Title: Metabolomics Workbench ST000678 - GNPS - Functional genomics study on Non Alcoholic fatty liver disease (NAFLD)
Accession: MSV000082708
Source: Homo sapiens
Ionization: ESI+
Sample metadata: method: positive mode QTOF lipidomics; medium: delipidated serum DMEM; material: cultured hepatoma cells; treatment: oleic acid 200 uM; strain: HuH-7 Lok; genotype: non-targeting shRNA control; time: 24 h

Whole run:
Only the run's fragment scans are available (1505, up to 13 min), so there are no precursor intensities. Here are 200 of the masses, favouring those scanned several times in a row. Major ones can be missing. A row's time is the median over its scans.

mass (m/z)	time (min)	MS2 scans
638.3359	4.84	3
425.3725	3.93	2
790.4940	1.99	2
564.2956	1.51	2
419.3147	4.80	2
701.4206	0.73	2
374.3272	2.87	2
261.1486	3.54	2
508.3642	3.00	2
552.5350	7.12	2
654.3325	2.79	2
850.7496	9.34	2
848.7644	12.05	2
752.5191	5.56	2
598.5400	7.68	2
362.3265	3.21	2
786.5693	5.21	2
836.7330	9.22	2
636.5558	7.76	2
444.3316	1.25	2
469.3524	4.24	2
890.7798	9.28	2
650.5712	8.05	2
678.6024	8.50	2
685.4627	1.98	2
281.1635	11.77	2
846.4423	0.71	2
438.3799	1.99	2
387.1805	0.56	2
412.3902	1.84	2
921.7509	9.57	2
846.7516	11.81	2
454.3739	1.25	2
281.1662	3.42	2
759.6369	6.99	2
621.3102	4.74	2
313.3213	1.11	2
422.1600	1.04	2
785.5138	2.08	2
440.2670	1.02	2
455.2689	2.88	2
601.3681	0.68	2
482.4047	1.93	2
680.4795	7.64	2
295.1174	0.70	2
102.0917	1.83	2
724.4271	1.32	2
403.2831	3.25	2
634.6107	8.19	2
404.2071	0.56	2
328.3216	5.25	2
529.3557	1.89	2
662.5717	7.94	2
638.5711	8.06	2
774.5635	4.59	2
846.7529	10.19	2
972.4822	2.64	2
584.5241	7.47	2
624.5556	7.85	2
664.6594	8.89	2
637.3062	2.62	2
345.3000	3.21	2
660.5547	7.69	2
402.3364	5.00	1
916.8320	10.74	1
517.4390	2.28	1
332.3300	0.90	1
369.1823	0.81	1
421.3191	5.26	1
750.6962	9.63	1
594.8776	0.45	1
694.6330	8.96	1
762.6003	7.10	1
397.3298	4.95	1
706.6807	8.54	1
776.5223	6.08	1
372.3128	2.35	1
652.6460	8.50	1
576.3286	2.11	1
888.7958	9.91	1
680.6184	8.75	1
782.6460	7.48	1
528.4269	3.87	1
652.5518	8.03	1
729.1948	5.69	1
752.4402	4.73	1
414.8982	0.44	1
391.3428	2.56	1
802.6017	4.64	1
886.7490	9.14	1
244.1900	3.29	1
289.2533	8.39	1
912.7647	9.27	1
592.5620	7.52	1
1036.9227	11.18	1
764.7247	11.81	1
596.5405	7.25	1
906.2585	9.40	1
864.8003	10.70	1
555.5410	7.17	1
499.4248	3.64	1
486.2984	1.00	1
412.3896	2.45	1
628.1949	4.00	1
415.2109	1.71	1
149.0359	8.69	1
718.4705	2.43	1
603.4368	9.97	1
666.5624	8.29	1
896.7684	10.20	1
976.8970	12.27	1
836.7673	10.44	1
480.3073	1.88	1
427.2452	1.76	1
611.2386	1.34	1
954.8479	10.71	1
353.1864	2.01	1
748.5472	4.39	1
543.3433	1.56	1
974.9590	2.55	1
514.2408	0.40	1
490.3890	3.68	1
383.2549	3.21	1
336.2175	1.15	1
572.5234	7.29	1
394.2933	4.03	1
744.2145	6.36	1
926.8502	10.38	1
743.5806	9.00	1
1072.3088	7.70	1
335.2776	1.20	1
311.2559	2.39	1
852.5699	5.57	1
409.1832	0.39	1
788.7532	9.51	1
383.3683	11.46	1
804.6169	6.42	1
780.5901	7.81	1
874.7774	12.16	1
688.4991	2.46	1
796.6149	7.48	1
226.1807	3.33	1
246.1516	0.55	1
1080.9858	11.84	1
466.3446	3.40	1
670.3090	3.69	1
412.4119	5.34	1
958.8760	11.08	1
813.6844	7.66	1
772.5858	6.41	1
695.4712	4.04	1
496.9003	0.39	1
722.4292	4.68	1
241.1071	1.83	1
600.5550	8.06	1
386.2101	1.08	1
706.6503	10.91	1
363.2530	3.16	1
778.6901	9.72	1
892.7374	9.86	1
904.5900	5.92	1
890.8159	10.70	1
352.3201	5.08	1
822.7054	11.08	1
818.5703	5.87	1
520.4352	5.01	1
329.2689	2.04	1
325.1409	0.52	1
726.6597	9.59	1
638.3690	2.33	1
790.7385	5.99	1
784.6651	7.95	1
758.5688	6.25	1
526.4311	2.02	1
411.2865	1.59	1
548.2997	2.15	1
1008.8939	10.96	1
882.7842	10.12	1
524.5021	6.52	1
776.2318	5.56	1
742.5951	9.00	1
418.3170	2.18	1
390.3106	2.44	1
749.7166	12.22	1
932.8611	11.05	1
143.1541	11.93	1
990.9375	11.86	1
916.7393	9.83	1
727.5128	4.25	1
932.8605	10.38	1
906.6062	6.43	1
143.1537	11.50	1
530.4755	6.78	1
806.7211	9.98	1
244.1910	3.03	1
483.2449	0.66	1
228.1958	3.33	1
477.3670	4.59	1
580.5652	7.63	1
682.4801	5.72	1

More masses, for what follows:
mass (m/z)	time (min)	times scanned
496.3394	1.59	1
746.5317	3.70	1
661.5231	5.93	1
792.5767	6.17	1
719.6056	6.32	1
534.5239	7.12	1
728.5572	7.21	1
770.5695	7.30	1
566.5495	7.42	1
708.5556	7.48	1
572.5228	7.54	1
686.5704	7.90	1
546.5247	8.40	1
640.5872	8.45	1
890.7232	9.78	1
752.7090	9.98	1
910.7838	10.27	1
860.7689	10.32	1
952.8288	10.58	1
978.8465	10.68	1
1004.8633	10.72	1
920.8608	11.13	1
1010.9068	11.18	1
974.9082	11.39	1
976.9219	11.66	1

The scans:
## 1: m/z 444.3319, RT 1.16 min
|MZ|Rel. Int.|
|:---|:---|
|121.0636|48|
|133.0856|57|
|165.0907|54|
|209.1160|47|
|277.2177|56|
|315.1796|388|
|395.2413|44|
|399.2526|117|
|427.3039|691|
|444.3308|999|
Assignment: [M+NH4]+ of C24H42O6, probably CC(C)(C)CC(C)(C)c1ccc(OCCOCCOCCOCCOCCO)cc1. Likely class: Benzene and substituted derivatives.
Annotated peaks: 165.0907 C10H13O2+; 209.1160 C12H17O3+; 315.1796 C16H27O6+ from *c1ccc(OCCOCCOCCOCCOCCO)cc1; 427.3039 C24H43O6+; 444.3308 C24H46NO6+ precursor
Chance of each structure for C24H42O6 [M+NH4]+: 0.77 CC(C)(C)CC(C)(C)c1ccc(OCCOCCOCCOCCOCCO)cc1; 0.23 not listed

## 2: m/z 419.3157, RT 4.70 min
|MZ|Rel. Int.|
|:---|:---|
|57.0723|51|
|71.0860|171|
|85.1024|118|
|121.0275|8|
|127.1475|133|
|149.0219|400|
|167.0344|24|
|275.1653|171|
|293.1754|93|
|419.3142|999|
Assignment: Likely Diisononyl phthalate, CC(C)CCCCCCOC(=O)c1ccccc1C(=O)OCCCCCCC(C)C or a close isomer (C26H42O4, [M+H]+).

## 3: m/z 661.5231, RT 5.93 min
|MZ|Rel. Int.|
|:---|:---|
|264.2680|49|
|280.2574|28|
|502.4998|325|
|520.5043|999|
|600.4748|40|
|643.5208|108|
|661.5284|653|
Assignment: Likely the lipid PE-Cer 34:1;O2 (C36H73N2O6P, [M+H]+).
Annotated peaks: 264.2680 C18H34N+; 502.4998 C34H64NO+; 643.5208 C36H72N2O5P+; 661.5284 C36H74N2O6P+ precursor

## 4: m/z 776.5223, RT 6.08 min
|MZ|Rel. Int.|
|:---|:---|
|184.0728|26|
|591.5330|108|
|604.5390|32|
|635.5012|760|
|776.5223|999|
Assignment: Lipid: PE 39:7 (C44H74NO8P, [M+H]+).
Annotated peaks: 591.5330 C38H71O4+; 776.5223 C44H75NO8P+ precursor

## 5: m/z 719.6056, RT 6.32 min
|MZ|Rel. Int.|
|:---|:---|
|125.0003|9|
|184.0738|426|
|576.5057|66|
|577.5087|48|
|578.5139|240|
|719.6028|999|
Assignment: [M+H]+ of SM 35:0;O2, C40H83N2O6P (rule-based lipid annotation). Sum composition; the individual chains are not resolved.
Annotated peaks: 184.0738 C5H15NO4P+; 719.6028 C40H84N2O6P+ precursor

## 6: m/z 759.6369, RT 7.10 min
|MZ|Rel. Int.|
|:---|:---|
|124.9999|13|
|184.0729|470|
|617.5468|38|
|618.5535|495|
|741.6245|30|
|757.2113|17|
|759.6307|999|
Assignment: Lipid: SM 38:1;O2 (C43H87N2O6P, [M+H]+). Only the total of carbons and double bonds is known.
Annotated peaks: 184.0729 C5H15NO4P+; 741.6245 C43H86N2O5P+; 759.6307 C43H88N2O6P+ precursor

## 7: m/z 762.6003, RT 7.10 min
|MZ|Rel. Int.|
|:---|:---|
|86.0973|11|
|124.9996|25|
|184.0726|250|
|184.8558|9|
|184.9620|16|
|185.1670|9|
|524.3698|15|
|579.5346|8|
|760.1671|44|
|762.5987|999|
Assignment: Level 3: PC 34:0 | C42H84NO8P | [M+H]+.
Annotated peaks: 86.0973 C5H12N+; 124.9996 C2H6O4P+; 184.0726 C5H15NO4P+; 524.3698 C26H55NO7P+; 762.5987 C42H85NO8P+ precursor

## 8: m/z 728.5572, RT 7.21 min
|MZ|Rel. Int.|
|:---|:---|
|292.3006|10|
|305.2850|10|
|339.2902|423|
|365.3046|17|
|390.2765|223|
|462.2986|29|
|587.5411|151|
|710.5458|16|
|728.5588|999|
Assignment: Tentatively the lipid PE O-36:3 (C41H78NO7P, [M+H]+).
Annotated peaks: 339.2902 C21H39O3+; 365.3046 C23H41O3+; 462.2986 C23H45NO6P+; 587.5411 C39H71O3+; 728.5588 C41H79NO7P+ precursor

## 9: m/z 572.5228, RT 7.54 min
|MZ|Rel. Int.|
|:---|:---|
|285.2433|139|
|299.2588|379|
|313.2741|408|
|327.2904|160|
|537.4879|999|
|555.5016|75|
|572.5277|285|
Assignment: Level 3: DG 31:0 | C34H66O5 | [M+NH4]+.
Annotated peaks: 285.2433 C17H33O3+; 299.2588 C18H35O3+; 313.2741 C19H37O3+; 327.2904 C20H39O3+; 537.4879 C34H65O4+; 555.5016 C34H67O5+; 572.5277 C34H70NO5+ precursor

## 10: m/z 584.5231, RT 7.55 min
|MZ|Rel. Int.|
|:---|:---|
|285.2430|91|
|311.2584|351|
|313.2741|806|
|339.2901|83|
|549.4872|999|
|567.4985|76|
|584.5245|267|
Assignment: Level 3: DG 16:0_16:1 | C35H66O5 | [M+NH4]+. Chain lengths come from the fragments; sn-positions and double-bond positions are open.
Annotated peaks: 285.2430 C17H33O3+; 311.2584 C19H35O3+; 313.2741 C19H37O3+; 339.2901 C21H39O3+; 549.4872 C35H65O4+; 567.4985 C35H67O5+; 584.5245 C35H70NO5+ precursor

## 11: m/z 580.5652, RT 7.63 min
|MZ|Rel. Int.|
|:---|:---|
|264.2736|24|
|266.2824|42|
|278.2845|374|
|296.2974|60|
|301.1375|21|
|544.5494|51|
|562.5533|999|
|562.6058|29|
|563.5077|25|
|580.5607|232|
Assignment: Tentatively the lipid Cer 37:1;O2 (C37H73NO3, [M+H]+).
Annotated peaks: 266.2824 C18H36N+; 278.2845 C19H36N+; 562.5533 C37H72NO2+; 580.5607 C37H74NO3+ precursor

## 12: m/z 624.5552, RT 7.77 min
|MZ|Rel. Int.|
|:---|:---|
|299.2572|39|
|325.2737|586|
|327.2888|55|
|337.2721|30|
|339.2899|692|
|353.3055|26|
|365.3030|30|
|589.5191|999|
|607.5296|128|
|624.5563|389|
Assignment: [M+NH4]+ of DG 17:1_18:1, C38H70O5 (rule-based lipid annotation). Chain lengths come from the fragments; sn-positions and double-bond positions are open.
Annotated peaks: 325.2737 C20H37O3+; 327.2888 C20H39O3+; 339.2899 C21H39O3+; 589.5191 C38H69O4+; 607.5296 C38H71O5+; 624.5563 C38H74NO5+ precursor

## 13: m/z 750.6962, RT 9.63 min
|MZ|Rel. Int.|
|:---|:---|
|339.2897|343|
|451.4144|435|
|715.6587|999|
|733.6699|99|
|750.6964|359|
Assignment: Lipid: DG 18:1_26:1 (C47H88O5, [M+NH4]+). Chain lengths come from the fragments; sn-positions and double-bond positions are open.
Annotated peaks: 339.2897 C21H39O3+; 451.4144 C29H55O3+; 715.6587 C47H87O4+; 733.6699 C47H89O5+; 750.6964 C47H92NO5+ precursor

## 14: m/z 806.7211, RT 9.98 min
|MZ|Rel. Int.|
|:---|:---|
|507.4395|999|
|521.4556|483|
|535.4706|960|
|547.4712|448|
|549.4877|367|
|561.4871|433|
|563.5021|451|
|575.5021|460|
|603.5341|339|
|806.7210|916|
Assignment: triacylglycerol; TG 47:2; C50H92O6; [M+NH4]+. Only the total of carbons and double bonds is known.
Annotated peaks: 507.4395 C32H59O4+; 521.4556 C33H61O4+; 535.4706 C34H63O4+; 547.4712 C35H63O4+; 549.4877 C35H65O4+; 561.4871 C36H65O4+; 563.5021 C36H67O4+; 575.5021 C37H67O4+; 603.5341 C39H71O4+; 806.7210 C50H96NO6+ precursor

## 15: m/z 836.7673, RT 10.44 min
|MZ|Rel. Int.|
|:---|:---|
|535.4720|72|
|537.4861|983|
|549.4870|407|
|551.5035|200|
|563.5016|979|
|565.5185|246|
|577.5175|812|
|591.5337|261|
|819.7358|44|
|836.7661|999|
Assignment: Level 3: TG 49:1 | C52H98O6 | [M+NH4]+.
Annotated peaks: 535.4720 C34H63O4+; 537.4861 C34H65O4+; 549.4870 C35H65O4+; 551.5035 C35H67O4+; 563.5016 C36H67O4+; 565.5185 C36H69O4+; 577.5175 C37H69O4+; 591.5337 C38H71O4+; 836.7661 C52H102NO6+ precursor

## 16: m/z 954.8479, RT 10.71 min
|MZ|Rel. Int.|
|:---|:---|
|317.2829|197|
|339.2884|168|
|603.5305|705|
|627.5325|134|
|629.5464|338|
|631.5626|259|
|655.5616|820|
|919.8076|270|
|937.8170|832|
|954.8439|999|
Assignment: Level 3: TG 58:5 | C61H108O6 | [M+NH4]+. Sum composition; the individual chains are not resolved.
Annotated peaks: 317.2829 C22H37O+; 339.2884 C21H39O3+; 627.5325 C41H71O4+; 629.5464 C41H73O4+; 631.5626 C41H75O4+; 655.5616 C43H75O4+; 919.8076 C61H107O5+; 937.8170 C61H109O6+; 954.8439 C61H112NO6+ precursor

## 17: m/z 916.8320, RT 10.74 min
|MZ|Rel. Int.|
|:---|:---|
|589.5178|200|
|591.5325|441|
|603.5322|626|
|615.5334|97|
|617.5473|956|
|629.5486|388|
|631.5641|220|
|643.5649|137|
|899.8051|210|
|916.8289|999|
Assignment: Level 3: TG 55:3 | C58H106O6 | [M+NH4]+.
Annotated peaks: 589.5178 C38H69O4+; 591.5325 C38H71O4+; 603.5322 C39H71O4+; 615.5334 C40H71O4+; 617.5473 C40H73O4+; 629.5486 C41H73O4+; 631.5641 C41H75O4+; 643.5649 C42H75O4+; 899.8051 C58H107O6+; 916.8289 C58H110NO6+ precursor

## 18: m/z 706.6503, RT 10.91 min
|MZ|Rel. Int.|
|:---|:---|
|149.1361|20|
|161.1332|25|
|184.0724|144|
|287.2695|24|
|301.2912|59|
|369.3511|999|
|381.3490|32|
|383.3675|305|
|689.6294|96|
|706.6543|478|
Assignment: cholesteryl ester; CE 21:3; C48H80O2; [M+NH4]+. Double-bond position and branching are not determined.
Annotated peaks: 369.3511 C27H45+; 383.3675 C28H47+; 706.6543 C48H84NO2+ precursor

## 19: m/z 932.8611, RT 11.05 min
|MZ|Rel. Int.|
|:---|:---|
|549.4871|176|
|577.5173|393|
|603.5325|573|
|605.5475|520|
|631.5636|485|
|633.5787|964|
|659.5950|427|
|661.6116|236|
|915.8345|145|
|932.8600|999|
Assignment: [M+NH4]+ of TG 56:2, C59H110O6 (rule-based lipid annotation).
Annotated peaks: 549.4871 C35H65O4+; 577.5173 C37H69O4+; 603.5325 C39H71O4+; 605.5475 C39H73O4+; 631.5636 C41H75O4+; 633.5787 C41H77O4+; 659.5950 C43H79O4+; 661.6116 C43H81O4+; 915.8345 C59H111O6+; 932.8600 C59H114NO6+ precursor

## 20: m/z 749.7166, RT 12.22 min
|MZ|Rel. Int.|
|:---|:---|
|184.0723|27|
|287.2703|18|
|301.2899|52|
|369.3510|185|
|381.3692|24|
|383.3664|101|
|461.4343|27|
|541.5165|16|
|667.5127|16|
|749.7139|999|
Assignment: [M+H]+ of C52H92O2; a weak lead is SE 28:1/24:1, CCCCCCCCC=CCCCCCCCCCCCCCC(=O)OC1CCC2(C)C(=CCC3C2CCC2(C)C(C(C)CCC(C)C(C)C)CCC32)C1 or something close to it.
Annotated peaks: 301.2899 C22H37+; 369.3510 C27H45+; 383.3664 C28H47+; 461.4343 C31H57O2+; 749.7139 C52H93O2+ precursor
Chance of each structure for C52H92O2 [M+H]+: 0.25 SE 28:1/24:1, CCCCCCCCC=CCCCCCCCCCCCCCC(=O)OC1CCC2(C)C(=CCC3C2CCC2(C)C(C(C)CCC(C)C(C)C)CCC32)C1; 0.16 CCCCCCCCCCCCCCCCCCCCCCCC(=O)OC1CCC2(C)C(=CCC3C2CCC2(C)C(C(C)C=CC(C)C(C)C)CCC32)C1; 0.06 CCCCCCCCCCCC=CCCCCCCCCCC(=O)OC1CCC2(C)C(=CCC3C2CCC2(C)C(C(C)CCC(CC)C(C)C)CCC32)C1; 0.06 CCCCCCCCCCCCCCCCCCCCCCC(=O)OC1CCC2(C)C(=CCC3C2CCC2(C)C(C(C)C=CC(CC)C(C)C)CCC32)C1; 0.47 not listed

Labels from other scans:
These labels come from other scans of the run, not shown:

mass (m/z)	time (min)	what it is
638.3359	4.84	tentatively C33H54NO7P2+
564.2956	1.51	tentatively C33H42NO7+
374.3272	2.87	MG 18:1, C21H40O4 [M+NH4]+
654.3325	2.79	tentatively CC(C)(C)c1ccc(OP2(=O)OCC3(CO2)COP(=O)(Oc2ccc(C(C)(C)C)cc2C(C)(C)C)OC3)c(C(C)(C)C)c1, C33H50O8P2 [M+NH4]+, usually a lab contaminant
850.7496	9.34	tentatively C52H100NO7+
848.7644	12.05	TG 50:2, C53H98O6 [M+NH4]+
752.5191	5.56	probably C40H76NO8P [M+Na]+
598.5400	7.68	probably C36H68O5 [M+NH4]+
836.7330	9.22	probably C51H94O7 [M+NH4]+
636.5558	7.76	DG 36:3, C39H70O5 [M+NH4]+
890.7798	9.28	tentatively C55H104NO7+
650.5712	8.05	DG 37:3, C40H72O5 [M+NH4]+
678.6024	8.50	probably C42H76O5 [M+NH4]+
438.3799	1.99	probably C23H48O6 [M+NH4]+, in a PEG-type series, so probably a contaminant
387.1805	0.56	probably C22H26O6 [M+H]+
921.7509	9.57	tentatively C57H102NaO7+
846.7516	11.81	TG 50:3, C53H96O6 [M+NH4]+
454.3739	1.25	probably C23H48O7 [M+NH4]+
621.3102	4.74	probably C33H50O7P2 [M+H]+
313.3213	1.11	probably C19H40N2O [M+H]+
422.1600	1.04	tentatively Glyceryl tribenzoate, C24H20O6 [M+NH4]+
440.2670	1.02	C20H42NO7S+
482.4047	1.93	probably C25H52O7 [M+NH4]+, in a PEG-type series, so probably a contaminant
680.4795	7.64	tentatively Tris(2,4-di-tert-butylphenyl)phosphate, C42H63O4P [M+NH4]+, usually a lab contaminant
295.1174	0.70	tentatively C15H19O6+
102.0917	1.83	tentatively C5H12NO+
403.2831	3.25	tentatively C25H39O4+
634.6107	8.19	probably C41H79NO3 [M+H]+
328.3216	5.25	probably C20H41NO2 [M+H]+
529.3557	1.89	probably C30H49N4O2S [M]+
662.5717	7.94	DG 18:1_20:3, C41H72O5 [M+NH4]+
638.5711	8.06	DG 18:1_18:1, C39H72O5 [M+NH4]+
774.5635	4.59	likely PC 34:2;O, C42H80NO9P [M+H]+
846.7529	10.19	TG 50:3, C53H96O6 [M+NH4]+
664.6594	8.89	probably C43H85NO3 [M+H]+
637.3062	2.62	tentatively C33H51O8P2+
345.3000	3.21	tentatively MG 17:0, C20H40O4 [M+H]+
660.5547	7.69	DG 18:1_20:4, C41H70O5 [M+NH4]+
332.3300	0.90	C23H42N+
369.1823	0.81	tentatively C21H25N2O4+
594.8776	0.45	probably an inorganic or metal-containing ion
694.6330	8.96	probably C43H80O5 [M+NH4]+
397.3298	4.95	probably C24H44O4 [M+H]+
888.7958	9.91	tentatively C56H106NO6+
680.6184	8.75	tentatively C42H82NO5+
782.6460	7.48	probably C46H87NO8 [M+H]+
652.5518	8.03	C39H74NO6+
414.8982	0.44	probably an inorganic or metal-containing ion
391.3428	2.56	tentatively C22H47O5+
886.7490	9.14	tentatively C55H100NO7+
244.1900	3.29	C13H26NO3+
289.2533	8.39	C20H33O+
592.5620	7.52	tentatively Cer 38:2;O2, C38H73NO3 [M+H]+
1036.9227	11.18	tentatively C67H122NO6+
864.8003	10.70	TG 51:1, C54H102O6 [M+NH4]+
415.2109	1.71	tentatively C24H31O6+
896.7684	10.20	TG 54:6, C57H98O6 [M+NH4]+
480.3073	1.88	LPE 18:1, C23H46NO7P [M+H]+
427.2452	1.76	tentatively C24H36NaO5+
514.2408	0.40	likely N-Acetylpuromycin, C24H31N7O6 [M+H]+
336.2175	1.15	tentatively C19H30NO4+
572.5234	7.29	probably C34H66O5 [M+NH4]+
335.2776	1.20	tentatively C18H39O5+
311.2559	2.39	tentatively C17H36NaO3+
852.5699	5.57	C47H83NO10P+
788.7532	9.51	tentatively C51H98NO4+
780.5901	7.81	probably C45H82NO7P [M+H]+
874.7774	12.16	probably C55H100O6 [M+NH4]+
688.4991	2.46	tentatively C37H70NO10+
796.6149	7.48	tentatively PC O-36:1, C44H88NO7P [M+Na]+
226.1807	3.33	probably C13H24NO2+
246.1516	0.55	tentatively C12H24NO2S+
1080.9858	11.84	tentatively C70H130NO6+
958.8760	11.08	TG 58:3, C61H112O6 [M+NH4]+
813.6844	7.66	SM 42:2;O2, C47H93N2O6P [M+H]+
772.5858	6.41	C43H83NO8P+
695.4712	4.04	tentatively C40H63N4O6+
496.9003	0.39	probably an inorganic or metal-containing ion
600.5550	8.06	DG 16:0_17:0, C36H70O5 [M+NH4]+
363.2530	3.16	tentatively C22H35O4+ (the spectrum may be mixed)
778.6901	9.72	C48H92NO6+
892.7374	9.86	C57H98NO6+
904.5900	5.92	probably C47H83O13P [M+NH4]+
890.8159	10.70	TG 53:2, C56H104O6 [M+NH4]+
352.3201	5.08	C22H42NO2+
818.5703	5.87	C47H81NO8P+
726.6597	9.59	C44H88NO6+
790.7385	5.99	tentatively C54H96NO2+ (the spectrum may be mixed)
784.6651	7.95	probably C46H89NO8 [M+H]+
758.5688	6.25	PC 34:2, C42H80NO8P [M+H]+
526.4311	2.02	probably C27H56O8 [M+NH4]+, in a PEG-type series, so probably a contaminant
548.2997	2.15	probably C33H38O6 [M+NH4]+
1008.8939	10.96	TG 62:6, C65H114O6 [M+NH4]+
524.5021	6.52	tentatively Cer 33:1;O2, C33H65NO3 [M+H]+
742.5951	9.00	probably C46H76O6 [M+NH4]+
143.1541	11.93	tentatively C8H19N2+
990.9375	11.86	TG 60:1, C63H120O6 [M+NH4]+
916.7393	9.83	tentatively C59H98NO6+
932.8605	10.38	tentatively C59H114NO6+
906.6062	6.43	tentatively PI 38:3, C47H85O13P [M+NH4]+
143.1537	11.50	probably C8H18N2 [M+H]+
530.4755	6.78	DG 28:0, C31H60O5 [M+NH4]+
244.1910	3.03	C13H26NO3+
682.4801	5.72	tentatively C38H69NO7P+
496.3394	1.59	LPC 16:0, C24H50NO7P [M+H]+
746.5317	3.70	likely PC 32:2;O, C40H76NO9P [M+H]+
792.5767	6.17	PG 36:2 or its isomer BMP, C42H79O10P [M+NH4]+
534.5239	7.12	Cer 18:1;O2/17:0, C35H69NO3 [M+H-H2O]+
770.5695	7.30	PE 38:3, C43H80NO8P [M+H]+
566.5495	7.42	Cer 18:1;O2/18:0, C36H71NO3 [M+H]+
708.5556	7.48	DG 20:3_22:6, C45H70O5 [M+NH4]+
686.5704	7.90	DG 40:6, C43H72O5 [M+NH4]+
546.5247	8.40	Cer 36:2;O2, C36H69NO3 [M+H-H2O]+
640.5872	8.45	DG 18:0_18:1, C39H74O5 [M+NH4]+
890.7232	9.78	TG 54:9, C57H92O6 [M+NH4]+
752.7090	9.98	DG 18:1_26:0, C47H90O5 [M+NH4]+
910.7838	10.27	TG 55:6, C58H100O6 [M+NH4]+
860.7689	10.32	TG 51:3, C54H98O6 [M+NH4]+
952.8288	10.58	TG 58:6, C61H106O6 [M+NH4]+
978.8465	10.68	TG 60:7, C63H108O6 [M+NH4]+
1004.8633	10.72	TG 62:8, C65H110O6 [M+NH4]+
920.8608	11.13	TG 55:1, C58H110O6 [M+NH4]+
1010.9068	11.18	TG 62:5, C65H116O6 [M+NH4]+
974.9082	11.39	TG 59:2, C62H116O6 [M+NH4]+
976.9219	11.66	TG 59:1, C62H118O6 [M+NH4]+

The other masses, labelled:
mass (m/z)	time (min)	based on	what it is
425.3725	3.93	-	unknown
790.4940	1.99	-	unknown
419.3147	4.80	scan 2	likely Diisononyl phthalate or an isomer, C26H42O4 [M+H]+, usually a lab contaminant
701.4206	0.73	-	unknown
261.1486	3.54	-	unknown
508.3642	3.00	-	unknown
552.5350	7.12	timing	probably [M+H]+ of the molecule that gives 534.5239 (Cer 18:1;O2/17:0)
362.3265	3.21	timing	probably [M+NH4]+ of the molecule that gives 345.3000 (tentatively MG 17:0)
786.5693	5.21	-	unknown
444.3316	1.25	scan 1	likely CC(C)(C)CC(C)(C)c1ccc(OCCOCCOCCOCCOCCO)cc1, C24H42O6 [M+NH4]+, usually a lab contaminant
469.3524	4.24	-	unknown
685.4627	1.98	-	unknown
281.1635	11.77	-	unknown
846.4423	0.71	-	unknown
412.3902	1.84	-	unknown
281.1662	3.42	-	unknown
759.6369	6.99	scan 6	SM 38:1;O2, C43H87N2O6P [M+H]+
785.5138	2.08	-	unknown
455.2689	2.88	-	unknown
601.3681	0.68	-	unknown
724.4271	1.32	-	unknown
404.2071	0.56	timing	probably [M+NH4]+ of the molecule that gives 387.1805 (C22H26O6)
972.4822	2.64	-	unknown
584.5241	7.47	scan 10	DG 16:0_16:1, C35H66O5 [M+NH4]+
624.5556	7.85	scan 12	DG 17:1_18:1, C38H70O5 [M+NH4]+
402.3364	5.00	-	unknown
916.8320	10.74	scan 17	TG 55:3, C58H106O6 [M+NH4]+
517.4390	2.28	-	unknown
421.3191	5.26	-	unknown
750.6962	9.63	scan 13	DG 18:1_26:1, C47H88O5 [M+NH4]+
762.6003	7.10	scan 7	PC 34:0, C42H84NO8P [M+H]+
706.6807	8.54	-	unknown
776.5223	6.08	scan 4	PE 39:7, C44H74NO8P [M+H]+
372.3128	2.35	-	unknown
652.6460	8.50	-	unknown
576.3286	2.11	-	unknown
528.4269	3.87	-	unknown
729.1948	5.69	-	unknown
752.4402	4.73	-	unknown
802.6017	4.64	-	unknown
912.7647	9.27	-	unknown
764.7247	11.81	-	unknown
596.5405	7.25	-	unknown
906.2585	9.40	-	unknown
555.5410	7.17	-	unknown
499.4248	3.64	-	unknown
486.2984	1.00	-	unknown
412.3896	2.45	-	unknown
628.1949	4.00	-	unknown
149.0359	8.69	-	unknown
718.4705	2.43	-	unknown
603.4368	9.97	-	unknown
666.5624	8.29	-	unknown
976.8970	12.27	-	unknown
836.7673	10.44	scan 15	TG 49:1, C52H98O6 [M+NH4]+
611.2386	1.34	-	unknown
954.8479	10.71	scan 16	TG 58:5, C61H108O6 [M+NH4]+
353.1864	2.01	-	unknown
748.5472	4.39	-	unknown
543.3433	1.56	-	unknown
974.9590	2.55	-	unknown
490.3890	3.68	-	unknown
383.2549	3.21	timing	probably [M+K]+ of the molecule that gives 345.3000 (tentatively MG 17:0)
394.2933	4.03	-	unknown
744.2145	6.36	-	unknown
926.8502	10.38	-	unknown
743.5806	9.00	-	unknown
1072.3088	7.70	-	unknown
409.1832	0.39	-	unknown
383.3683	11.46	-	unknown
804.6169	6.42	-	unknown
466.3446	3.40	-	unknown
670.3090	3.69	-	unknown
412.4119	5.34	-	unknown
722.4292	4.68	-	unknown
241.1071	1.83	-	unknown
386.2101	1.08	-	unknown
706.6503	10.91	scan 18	CE 21:3, C48H80O2 [M+NH4]+
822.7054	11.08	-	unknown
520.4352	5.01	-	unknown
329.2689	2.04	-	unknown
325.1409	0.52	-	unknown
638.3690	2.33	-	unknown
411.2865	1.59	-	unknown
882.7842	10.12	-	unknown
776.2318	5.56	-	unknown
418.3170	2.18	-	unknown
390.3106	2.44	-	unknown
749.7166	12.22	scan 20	tentatively SE 28:1/24:1 or an isomer, C52H92O2 [M+H]+
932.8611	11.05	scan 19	TG 56:2, C59H110O6 [M+NH4]+
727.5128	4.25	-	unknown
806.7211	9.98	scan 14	TG 47:2, C50H92O6 [M+NH4]+
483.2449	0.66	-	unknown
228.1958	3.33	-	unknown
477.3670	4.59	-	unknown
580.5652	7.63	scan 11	tentatively Cer 37:1;O2, C37H73NO3 [M+H]+
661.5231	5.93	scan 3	likely PE-Cer 34:1;O2, C36H73N2O6P [M+H]+
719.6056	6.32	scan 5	SM 35:0;O2, C40H83N2O6P [M+H]+
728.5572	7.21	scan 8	tentatively PE O-36:3, C41H78NO7P [M+H]+
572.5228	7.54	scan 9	DG 31:0, C34H66O5 [M+NH4]+

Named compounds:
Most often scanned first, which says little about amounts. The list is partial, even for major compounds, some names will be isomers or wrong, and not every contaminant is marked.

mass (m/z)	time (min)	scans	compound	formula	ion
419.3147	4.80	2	likely Diisononyl phthalate or an isomer, usually a lab contaminant	C26H42O4	[M+H]+
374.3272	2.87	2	MG 18:1	C21H40O4	[M+NH4]+
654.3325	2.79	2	tentatively CC(C)(C)c1ccc(OP2(=O)OCC3(CO2)COP(=O)(Oc2ccc(C(C)(C)C)cc2C(C)(C)C)OC3)c(C(C)(C)C)c1, usually a lab contaminant	C33H50O8P2	[M+NH4]+
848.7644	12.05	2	TG 50:2	C53H98O6	[M+NH4]+
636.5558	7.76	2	DG 36:3	C39H70O5	[M+NH4]+
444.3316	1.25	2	likely CC(C)(C)CC(C)(C)c1ccc(OCCOCCOCCOCCOCCO)cc1, usually a lab contaminant	C24H42O6	[M+NH4]+
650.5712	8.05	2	DG 37:3	C40H72O5	[M+NH4]+
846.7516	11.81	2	TG 50:3	C53H96O6	[M+NH4]+
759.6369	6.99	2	SM 38:1;O2	C43H87N2O6P	[M+H]+
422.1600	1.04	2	tentatively Glyceryl tribenzoate	C24H20O6	[M+NH4]+
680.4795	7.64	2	tentatively Tris(2,4-di-tert-butylphenyl)phosphate, usually a lab contaminant	C42H63O4P	[M+NH4]+
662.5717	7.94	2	DG 18:1_20:3	C41H72O5	[M+NH4]+
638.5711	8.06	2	DG 18:1_18:1	C39H72O5	[M+NH4]+
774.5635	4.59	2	likely PC 34:2;O	C42H80NO9P	[M+H]+
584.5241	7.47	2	DG 16:0_16:1	C35H66O5	[M+NH4]+
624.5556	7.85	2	DG 17:1_18:1	C38H70O5	[M+NH4]+
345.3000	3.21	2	tentatively MG 17:0	C20H40O4	[M+H]+
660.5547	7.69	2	DG 18:1_20:4	C41H70O5	[M+NH4]+
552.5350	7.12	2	Cer 18:1;O2/17:0	C35H69NO3	probably [M+H]+
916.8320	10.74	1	TG 55:3	C58H106O6	[M+NH4]+
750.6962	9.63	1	DG 18:1_26:1	C47H88O5	[M+NH4]+
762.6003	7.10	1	PC 34:0	C42H84NO8P	[M+H]+
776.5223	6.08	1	PE 39:7	C44H74NO8P	[M+H]+
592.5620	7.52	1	tentatively Cer 38:2;O2	C38H73NO3	[M+H]+
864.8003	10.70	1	TG 51:1	C54H102O6	[M+NH4]+
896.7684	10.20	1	TG 54:6	C57H98O6	[M+NH4]+
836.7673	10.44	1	TG 49:1	C52H98O6	[M+NH4]+
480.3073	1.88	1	LPE 18:1	C23H46NO7P	[M+H]+
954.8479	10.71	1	TG 58:5	C61H108O6	[M+NH4]+
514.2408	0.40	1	likely N-Acetylpuromycin	C24H31N7O6	[M+H]+
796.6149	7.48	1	tentatively PC O-36:1	C44H88NO7P	[M+Na]+
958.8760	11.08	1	TG 58:3	C61H112O6	[M+NH4]+
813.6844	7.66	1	SM 42:2;O2	C47H93N2O6P	[M+H]+
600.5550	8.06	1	DG 16:0_17:0	C36H70O5	[M+NH4]+
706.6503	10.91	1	CE 21:3	C48H80O2	[M+NH4]+
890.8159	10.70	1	TG 53:2	C56H104O6	[M+NH4]+
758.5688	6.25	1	PC 34:2	C42H80NO8P	[M+H]+
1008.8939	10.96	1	TG 62:6	C65H114O6	[M+NH4]+
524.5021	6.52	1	tentatively Cer 33:1;O2	C33H65NO3	[M+H]+
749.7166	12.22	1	tentatively SE 28:1/24:1 or an isomer	C52H92O2	[M+H]+
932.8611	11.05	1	TG 56:2	C59H110O6	[M+NH4]+
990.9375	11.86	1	TG 60:1	C63H120O6	[M+NH4]+
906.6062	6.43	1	tentatively PI 38:3	C47H85O13P	[M+NH4]+
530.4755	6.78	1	DG 28:0	C31H60O5	[M+NH4]+
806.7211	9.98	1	TG 47:2	C50H92O6	[M+NH4]+
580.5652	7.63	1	tentatively Cer 37:1;O2	C37H73NO3	[M+H]+
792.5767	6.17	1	PG 36:2 or its isomer BMP	C42H79O10P	[M+NH4]+
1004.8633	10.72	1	TG 62:8	C65H110O6	[M+NH4]+
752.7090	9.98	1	DG 18:1_26:0	C47H90O5	[M+NH4]+
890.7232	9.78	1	TG 54:9	C57H92O6	[M+NH4]+
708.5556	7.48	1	DG 20:3_22:6	C45H70O5	[M+NH4]+
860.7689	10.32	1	TG 51:3	C54H98O6	[M+NH4]+
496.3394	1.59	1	LPC 16:0	C24H50NO7P	[M+H]+
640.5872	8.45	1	DG 18:0_18:1	C39H74O5	[M+NH4]+
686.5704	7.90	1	DG 40:6	C43H72O5	[M+NH4]+
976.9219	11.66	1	TG 59:1	C62H118O6	[M+NH4]+
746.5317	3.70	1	likely PC 32:2;O	C40H76NO9P	[M+H]+
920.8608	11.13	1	TG 55:1	C58H110O6	[M+NH4]+
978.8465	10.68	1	TG 60:7	C63H108O6	[M+NH4]+
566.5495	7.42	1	Cer 18:1;O2/18:0	C36H71NO3	[M+H]+
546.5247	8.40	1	Cer 36:2;O2	C36H69NO3	[M+H-H2O]+
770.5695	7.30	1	PE 38:3	C43H80NO8P	[M+H]+
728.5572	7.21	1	tentatively PE O-36:3	C41H78NO7P	[M+H]+
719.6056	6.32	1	SM 35:0;O2	C40H83N2O6P	[M+H]+
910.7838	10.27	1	TG 55:6	C58H100O6	[M+NH4]+
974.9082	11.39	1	TG 59:2	C62H116O6	[M+NH4]+
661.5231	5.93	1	likely PE-Cer 34:1;O2	C36H73N2O6P	[M+H]+
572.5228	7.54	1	DG 31:0	C34H66O5	[M+NH4]+
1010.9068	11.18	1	TG 62:5	C65H116O6	[M+NH4]+
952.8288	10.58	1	TG 58:6	C61H106O6	[M+NH4]+